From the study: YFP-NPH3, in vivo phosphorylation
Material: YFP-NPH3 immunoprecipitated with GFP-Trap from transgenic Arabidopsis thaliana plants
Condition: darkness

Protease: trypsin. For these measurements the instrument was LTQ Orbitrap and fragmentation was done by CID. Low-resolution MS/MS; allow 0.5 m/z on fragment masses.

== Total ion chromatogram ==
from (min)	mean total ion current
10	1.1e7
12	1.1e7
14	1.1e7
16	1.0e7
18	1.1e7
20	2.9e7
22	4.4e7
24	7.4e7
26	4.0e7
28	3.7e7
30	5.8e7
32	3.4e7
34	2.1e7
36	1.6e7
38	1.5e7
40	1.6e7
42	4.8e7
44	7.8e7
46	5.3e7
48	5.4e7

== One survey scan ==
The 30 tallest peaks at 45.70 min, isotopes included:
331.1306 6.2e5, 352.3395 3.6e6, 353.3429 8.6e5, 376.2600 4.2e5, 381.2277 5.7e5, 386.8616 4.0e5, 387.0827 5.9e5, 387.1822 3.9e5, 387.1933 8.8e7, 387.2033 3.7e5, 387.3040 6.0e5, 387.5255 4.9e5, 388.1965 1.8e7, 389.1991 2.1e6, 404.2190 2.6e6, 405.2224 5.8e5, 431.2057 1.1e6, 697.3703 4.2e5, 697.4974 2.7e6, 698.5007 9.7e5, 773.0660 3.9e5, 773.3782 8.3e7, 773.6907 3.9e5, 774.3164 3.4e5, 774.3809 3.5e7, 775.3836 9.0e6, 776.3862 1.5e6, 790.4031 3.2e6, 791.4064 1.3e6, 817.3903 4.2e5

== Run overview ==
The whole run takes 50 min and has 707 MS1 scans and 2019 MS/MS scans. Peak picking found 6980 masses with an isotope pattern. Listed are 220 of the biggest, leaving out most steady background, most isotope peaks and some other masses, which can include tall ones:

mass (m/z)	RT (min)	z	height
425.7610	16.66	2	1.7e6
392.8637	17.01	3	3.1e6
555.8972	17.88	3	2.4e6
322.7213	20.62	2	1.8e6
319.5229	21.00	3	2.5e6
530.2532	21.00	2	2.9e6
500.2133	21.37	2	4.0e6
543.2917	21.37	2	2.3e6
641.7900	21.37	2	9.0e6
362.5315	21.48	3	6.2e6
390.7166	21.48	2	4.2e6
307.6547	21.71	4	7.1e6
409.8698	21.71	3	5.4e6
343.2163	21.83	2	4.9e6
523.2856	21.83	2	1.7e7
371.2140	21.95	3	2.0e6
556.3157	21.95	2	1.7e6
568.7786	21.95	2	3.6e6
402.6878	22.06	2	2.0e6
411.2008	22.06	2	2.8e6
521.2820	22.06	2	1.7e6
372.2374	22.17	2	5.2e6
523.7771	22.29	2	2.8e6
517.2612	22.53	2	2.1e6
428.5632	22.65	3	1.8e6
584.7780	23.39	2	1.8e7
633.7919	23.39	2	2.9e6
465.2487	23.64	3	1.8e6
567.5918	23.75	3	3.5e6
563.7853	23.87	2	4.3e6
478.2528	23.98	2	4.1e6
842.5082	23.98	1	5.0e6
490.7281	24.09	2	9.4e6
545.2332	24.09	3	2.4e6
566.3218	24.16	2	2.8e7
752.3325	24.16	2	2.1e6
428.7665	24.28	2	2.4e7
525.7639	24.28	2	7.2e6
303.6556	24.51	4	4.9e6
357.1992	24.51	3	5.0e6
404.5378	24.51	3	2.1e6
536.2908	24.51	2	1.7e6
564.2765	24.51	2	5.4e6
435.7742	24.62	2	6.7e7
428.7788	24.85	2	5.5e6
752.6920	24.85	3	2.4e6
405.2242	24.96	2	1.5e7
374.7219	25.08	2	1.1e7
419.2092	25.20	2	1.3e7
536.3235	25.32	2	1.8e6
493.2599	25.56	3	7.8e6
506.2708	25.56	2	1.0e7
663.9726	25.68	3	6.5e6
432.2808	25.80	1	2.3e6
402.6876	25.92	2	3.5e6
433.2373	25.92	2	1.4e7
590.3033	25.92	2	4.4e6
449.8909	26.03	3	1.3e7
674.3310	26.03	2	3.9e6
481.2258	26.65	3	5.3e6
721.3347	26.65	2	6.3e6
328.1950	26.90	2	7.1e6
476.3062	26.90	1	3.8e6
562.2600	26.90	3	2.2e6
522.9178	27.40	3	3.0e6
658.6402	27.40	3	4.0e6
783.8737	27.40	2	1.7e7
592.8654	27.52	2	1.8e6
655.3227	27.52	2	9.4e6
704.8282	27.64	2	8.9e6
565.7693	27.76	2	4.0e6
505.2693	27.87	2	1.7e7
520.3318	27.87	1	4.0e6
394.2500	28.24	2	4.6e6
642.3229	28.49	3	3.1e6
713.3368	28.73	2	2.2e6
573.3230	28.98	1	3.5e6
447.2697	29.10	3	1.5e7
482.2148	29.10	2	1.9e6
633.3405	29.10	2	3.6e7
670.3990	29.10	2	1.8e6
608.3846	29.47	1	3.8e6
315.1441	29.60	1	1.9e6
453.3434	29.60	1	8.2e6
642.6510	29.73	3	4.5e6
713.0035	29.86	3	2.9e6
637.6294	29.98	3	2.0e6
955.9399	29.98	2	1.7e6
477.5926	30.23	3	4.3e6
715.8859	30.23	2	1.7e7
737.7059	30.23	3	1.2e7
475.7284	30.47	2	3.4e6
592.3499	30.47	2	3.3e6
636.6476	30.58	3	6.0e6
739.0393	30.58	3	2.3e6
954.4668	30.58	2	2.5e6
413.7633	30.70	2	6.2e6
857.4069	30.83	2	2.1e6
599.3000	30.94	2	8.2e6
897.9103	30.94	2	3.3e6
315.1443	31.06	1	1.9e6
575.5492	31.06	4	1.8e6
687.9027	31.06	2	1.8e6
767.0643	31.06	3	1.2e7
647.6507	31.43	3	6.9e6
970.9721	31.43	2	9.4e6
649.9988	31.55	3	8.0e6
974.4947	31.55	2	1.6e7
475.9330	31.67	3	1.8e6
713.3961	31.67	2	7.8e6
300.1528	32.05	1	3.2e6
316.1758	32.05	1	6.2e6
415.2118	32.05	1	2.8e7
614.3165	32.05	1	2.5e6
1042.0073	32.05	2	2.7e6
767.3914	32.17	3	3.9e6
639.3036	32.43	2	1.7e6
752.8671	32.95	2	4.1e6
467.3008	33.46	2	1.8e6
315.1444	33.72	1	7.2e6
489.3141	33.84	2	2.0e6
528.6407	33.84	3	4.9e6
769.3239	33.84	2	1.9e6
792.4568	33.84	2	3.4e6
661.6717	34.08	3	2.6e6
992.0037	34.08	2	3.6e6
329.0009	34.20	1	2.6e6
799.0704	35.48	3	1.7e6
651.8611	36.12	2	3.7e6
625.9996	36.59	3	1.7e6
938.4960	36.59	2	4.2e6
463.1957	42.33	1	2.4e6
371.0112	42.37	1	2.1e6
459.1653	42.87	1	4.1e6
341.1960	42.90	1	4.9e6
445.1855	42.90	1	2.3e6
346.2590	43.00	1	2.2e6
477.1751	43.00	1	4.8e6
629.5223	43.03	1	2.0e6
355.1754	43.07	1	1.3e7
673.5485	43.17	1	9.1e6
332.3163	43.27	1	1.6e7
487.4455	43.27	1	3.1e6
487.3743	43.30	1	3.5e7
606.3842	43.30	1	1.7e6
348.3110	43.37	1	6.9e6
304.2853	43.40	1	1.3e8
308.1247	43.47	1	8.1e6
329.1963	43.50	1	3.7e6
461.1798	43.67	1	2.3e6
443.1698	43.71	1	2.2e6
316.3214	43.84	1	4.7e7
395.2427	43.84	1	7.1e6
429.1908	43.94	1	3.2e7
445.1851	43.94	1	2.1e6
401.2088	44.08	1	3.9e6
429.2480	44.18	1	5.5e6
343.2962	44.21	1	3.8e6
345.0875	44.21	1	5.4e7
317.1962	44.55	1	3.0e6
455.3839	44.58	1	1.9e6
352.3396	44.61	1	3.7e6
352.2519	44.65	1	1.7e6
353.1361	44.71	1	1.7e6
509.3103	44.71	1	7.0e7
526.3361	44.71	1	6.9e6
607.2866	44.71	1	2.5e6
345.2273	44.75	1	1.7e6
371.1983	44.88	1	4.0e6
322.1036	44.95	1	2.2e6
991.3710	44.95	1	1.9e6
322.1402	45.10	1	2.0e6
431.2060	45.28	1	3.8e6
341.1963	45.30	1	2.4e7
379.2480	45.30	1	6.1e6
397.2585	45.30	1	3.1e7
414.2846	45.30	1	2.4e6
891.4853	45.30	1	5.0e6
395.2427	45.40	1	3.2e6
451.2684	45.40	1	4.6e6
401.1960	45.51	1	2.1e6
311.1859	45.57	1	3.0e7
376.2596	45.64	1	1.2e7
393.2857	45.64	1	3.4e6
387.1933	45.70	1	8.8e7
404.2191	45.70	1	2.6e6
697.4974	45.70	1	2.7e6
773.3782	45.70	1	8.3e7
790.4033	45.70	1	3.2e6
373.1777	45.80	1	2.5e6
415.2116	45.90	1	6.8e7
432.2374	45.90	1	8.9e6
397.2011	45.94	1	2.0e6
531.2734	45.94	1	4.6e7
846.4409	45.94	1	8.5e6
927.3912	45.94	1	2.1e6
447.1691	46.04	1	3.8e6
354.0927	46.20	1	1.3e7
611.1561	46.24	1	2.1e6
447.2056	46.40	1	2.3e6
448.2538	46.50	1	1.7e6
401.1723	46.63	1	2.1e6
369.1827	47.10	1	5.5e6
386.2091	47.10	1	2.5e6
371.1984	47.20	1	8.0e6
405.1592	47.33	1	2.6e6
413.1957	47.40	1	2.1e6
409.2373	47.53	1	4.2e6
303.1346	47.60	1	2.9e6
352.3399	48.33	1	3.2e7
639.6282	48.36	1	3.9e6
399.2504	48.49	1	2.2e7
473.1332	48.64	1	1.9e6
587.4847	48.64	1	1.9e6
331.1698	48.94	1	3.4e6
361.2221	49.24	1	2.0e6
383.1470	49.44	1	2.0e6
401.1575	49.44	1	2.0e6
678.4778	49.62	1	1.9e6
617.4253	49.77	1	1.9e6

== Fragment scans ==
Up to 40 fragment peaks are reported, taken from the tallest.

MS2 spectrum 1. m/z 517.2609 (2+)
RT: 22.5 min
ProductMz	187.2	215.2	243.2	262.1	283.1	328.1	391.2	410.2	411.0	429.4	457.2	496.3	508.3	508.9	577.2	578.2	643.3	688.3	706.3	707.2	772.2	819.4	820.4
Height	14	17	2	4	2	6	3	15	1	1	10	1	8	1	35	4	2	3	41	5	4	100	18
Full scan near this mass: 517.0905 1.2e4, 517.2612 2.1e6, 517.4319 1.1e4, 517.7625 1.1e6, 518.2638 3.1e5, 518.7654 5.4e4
Peak assignments: {"187.2": "a2", "215.2": "b2", "262.1": "y2", "328.1": "b3", "391.2": "y3", "410.2": "y7^2", "457.2": "b4", "496.3": "b5-18", "508.3": "prec-18^2", "577.2": "y5", "578.2": "y5+i", "643.3": "b6", "688.3": "y6-18", "706.3": "y6", "707.2": "y6+i", "772.2": "b7", "819.4": "y7", "820.4": "y7+i"}
Peptide matches:
  TLLEGEESR: near certain
From: Keratin, type II cytoskeletal 1 (KRT1, P04264, Homo sapiens) (or a close relative), a common contaminant

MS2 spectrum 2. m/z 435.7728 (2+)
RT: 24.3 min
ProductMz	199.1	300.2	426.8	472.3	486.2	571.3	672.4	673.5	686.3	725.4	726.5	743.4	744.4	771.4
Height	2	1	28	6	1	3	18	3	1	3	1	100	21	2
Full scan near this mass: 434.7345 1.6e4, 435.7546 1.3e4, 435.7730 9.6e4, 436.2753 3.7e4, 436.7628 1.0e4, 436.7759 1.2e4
Peak assignments: {"199.1": "b2", "426.8": "prec-18^2", "472.3": "y4", "486.2": "b5", "571.3": "a6", "672.4": "y6", "673.5": "y6+i", "771.4": "y7"}
Peptide matches:
  VVSLSIPR: likely
  VVLSVTPR: long shot
More than one peptide fits the precursor and some of the fragments.
From: Receptor protein kinase-like protein ZAR1 (ZAR1, Q9ZU46), if the peptide is right

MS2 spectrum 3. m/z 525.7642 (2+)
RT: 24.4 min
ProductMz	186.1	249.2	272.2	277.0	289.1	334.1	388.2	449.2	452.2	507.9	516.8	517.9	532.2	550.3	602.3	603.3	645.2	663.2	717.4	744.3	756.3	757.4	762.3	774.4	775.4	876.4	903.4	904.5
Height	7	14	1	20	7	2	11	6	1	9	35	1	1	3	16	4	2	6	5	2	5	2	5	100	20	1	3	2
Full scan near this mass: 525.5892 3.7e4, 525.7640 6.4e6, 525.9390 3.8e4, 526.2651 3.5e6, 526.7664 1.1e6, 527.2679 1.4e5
Peak assignments: {"249.2": "a2", "277.0": "b2", "289.1": "y2", "334.1": "b3", "388.2": "y3", "449.2": "b4", "516.8": "prec-18^2", "532.2": "b5-18", "550.3": "b5", "602.3": "y5", "603.3": "y5+i", "645.2": "b6-18", "663.2": "b6", "717.4": "y6", "744.3": "b7-18", "756.3": "y7-18", "762.3": "b7", "774.4": "y7", "775.4": "y7+i", "876.4": "b8", "903.4": "y8", "904.5": "y8+i"}
Peptide matches:
  FEGDTLVNR: near certain
From: Green fluorescent protein (GFP, P42212, Aequorea victoria)

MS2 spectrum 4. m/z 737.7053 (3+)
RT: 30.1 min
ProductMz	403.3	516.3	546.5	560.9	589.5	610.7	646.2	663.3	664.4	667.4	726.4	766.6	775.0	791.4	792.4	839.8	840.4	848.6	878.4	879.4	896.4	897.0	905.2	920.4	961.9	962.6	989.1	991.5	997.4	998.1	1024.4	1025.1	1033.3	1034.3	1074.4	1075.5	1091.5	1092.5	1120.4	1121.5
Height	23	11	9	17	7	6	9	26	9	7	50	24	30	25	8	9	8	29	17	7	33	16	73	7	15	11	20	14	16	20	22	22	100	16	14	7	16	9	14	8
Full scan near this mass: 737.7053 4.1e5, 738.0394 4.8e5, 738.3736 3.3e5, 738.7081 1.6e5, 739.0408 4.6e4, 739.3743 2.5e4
Peak assignments: {"403.3": "y4", "516.3": "y5", "546.5": "y10^2", "560.9": "b10^2", "589.5": "b11^2", "610.7": "y11^2", "663.3": "y6", "664.4": "y6+i", "667.4": "y12^2", "775.0": "b14^2", "791.4": "y7", "792.4": "y7+i", "848.6": "b15^2", "878.4": "b8", "879.4": "b8+i", "896.4": "b16-18^2 or b16-17^2", "905.2": "b16^2", "920.4": "y8", "961.9": "b17^2", "991.5": "b9", "997.4": "b18^2", "1033.3": "b19^2", "1074.4": "y10-17", "1075.5": "y10-17+i", "1091.5": "y10", "1092.5": "y10+i", "1120.4": "b10", "1121.5": "b10+i"}
Peptide matches:
  LGEHNIDVLEGNEQFINAAK: near certain
From: Trypsin (P00761, Sus scrofa), a common contaminant

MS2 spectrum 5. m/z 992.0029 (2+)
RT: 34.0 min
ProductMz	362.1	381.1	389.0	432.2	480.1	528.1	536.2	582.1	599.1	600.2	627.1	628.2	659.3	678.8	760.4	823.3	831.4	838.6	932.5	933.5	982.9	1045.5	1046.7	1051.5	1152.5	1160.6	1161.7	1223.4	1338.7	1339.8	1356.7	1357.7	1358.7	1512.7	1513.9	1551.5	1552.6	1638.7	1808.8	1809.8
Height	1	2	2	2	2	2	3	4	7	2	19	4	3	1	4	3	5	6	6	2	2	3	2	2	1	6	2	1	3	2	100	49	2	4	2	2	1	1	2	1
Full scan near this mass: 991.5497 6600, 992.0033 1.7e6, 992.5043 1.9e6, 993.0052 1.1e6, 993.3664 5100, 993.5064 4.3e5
Peak assignments: {"432.2": "y4", "599.1": "a5", "627.1": "b5", "628.2": "b5+i", "659.3": "y6", "760.4": "y7", "823.3": "b7", "831.4": "y8", "838.6": "y16^2", "932.5": "y9", "933.5": "y9+i", "1045.5": "y10", "1046.7": "y10+i", "1051.5": "b9", "1152.5": "b10", "1160.6": "y11", "1161.7": "y11+i", "1338.7": "y13-18", "1356.7": "y13", "1357.7": "y13+i", "1512.7": "y15", "1513.9": "y15+i", "1638.7": "b15", "1808.8": "b17", "1809.8": "b17+i"}
Peptide matches:
  FC(cam)YGVPVDLTATNISGLR: near certain
From: Root phototropism protein 3 (RPT3, Q9FMF5)

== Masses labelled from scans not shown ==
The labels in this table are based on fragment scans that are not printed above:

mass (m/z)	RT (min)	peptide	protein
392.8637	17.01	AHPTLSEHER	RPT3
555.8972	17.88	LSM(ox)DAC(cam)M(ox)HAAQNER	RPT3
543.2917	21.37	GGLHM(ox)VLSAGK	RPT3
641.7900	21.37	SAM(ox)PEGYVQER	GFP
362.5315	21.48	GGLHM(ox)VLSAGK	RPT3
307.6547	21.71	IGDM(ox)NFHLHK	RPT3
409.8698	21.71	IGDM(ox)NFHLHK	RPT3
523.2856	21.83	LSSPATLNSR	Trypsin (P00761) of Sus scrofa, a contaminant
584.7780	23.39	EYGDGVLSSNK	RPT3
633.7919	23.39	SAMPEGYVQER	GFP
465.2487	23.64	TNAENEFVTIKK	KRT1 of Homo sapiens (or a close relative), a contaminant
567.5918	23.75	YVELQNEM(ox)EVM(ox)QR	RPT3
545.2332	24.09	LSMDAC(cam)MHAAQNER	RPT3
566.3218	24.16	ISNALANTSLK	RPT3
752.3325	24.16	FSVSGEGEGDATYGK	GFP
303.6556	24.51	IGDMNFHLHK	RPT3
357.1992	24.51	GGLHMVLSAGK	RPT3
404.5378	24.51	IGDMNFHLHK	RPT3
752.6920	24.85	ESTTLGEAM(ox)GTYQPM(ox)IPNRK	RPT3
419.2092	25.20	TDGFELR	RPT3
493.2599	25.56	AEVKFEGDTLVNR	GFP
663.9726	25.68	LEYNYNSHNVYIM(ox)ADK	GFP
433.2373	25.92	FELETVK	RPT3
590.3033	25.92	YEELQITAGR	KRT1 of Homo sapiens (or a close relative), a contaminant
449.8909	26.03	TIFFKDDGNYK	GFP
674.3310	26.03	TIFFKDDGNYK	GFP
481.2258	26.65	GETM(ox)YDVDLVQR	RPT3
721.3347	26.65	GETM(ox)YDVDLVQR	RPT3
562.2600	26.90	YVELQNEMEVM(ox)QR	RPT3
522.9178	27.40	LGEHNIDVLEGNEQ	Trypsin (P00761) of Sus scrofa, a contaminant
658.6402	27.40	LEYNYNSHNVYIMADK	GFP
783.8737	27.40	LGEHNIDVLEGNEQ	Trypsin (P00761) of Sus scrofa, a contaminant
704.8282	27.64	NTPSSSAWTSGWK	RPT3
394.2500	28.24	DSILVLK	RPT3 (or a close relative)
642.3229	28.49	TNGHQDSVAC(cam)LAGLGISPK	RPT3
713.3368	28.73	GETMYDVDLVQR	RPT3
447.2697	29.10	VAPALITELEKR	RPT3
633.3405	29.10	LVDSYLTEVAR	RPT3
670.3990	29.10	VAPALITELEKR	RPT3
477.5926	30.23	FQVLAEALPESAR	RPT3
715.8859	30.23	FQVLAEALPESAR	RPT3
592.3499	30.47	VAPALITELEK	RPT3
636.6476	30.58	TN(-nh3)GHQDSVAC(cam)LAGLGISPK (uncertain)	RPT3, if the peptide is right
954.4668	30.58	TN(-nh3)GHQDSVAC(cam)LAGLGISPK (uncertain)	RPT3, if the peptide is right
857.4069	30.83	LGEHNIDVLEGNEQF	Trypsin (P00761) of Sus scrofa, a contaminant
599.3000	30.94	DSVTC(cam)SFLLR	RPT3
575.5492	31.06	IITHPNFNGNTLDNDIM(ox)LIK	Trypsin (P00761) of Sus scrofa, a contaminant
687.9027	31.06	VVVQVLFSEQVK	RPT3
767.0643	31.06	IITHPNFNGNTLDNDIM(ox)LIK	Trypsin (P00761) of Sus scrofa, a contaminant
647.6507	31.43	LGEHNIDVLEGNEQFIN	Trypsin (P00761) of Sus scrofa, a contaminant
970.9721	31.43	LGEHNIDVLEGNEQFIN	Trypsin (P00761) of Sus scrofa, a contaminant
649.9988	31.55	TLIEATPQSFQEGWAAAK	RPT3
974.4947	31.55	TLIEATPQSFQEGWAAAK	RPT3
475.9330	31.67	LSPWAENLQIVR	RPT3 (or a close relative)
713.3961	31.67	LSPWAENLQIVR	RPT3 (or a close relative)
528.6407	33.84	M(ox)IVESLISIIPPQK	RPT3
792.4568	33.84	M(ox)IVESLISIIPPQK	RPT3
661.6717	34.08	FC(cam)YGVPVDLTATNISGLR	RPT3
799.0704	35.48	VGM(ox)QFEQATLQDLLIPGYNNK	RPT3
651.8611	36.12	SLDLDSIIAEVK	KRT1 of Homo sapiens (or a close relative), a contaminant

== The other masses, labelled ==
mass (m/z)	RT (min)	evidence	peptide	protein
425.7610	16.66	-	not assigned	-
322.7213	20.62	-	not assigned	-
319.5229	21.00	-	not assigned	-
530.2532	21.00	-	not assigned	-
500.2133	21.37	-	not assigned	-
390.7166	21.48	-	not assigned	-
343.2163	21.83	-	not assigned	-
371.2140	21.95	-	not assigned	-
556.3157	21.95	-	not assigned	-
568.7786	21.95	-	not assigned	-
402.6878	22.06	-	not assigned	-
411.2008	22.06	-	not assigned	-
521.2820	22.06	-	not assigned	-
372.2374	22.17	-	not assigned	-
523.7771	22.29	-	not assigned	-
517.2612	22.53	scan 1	TLLEGEESR	KRT1 of Homo sapiens (or a close relative), a contaminant
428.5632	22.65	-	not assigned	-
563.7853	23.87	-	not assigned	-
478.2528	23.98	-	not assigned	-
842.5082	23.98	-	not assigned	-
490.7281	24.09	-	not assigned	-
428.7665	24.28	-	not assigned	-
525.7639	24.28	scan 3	FEGDTLVNR	GFP
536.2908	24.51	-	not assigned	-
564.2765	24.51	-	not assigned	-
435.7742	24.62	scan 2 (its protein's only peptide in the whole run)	VVSLSIPR (uncertain)	ZAR1, if the peptide is right (rests on one peptide)
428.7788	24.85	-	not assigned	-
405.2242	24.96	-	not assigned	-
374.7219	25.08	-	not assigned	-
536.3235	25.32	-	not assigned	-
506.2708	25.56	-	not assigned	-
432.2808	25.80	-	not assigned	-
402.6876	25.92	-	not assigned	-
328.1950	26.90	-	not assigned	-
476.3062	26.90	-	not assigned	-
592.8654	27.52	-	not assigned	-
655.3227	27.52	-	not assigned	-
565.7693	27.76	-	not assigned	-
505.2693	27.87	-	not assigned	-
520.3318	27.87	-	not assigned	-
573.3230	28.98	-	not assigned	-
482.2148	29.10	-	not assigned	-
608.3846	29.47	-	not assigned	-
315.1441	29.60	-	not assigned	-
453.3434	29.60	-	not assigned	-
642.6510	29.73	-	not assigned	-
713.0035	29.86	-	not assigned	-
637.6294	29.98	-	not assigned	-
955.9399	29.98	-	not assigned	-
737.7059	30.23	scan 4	LGEHNIDVLEGNEQFINAAK	Trypsin (P00761) of Sus scrofa, a contaminant
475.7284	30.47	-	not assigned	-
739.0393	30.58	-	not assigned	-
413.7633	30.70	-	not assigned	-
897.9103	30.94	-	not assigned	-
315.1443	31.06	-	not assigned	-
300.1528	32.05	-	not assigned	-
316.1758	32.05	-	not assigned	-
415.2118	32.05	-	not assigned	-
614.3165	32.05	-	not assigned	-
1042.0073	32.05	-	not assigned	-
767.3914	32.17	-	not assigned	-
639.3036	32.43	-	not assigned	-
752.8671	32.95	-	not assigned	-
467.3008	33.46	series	probably an ethoxylated polymer, one of a series with steps of C2H4O	-
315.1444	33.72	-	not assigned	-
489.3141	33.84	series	probably an ethoxylated polymer, one of a series with steps of C2H4O	-
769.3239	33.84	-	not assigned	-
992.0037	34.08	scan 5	FC(cam)YGVPVDLTATNISGLR	RPT3
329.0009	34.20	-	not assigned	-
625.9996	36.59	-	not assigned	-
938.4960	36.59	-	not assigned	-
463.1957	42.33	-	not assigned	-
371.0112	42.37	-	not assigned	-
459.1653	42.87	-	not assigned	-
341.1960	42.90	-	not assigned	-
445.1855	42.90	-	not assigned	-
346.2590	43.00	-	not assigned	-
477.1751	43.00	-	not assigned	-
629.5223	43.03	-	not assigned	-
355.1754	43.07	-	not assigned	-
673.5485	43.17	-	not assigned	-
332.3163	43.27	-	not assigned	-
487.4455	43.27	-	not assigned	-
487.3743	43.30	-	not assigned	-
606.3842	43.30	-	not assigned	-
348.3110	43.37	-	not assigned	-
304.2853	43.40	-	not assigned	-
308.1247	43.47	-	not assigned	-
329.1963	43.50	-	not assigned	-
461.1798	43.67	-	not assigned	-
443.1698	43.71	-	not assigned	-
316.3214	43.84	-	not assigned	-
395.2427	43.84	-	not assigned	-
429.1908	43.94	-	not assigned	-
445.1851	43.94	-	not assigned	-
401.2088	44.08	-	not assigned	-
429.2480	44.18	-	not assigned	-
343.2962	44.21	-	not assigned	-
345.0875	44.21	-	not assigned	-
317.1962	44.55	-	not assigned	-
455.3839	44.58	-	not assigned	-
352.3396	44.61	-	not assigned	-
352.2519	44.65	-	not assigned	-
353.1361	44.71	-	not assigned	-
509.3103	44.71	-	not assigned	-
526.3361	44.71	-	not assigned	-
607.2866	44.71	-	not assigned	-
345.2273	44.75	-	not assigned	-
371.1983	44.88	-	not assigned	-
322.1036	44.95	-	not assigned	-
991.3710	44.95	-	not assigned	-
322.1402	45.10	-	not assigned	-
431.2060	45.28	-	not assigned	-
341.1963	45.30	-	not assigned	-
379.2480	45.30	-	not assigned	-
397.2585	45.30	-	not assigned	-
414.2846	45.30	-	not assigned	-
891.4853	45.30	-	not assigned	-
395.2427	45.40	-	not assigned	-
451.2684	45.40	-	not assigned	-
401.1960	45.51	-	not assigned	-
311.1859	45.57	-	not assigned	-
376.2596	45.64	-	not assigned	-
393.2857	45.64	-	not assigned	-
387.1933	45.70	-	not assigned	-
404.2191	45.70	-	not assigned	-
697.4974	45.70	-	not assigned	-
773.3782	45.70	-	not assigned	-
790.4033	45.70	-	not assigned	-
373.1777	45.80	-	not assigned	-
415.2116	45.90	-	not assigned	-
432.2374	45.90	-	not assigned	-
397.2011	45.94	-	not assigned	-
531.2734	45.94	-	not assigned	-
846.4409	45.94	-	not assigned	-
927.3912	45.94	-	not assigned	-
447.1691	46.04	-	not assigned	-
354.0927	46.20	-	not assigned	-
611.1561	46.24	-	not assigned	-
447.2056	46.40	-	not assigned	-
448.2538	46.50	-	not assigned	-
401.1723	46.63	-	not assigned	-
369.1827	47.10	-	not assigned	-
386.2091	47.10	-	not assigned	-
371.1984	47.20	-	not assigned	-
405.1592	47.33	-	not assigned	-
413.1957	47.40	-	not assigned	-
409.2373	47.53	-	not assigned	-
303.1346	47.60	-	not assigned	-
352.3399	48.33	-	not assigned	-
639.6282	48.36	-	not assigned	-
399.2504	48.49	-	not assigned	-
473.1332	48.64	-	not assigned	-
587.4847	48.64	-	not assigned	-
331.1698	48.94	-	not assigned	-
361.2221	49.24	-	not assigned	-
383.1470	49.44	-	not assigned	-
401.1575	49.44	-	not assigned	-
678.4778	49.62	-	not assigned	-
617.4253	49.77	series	probably an ethoxylated polymer, one of a series with steps of C2H4O	-

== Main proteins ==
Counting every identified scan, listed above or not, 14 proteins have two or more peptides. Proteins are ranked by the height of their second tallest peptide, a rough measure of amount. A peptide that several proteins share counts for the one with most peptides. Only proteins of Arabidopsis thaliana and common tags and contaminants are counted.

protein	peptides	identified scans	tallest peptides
Root phototropism protein 3 (RPT3, Q9FMF5)	57	220	3.6e7 2.8e7 1.8e7
Trypsin (P00761, Sus scrofa), a common contaminant	18	39	1.2e8 1.7e7 1.7e7
Green fluorescent protein (GFP, P42212, Aequorea victoria)	13	43	1.3e7 9.0e6 7.8e6
Keratin, type II cytoskeletal 1 (KRT1, P04264, Homo sapiens), a common contaminant	31	50	4.4e6 3.7e6 2.7e6
Keratin, type I cytoskeletal 9 (KRT9, P35527, Homo sapiens), a common contaminant	22	31	1.7e6 1.4e6 8.8e5
Keratin, type I cytoskeletal 10 (KRT10, P13645, Homo sapiens), a common contaminant	18	22	2.4e6 1.1e6 1.0e6
Keratin, type II cytoskeletal 2 epidermal (KRT2, P35908, Homo sapiens), a common contaminant	15	16	7.2e5 6.8e5 5.4e5
Keratin, type I cytoskeletal 14 (KRT14, P02533, Homo sapiens), a common contaminant	4	4	1.9e5 1.7e5 1.1e5
26S proteasome non-ATPase regulatory subunit 1 homolog A (RPN2A, O48844)	6	6	1.6e5 1.1e5 9.4e4
Keratin, type II cytoskeletal 5 (KRT5, P13647, Homo sapiens), a common contaminant	2	2	2.8e5 4.5e4
Alpha-S1-casein (CSN1S1, P02662, Bos taurus), a common contaminant	2	2	4.0e4 2.3e4
Protein TIC110, chloroplastic (TIC110, Q8LPR9)	2	3	3.2e4 1.7e4
Hornerin (HRNR, Q86YZ3, Homo sapiens), a common contaminant	2	2	1.1e5 5700
Cellulose synthase A catalytic subunit 1 [UDP-forming] (CESA1, O48946)	2	2	1.2e5 0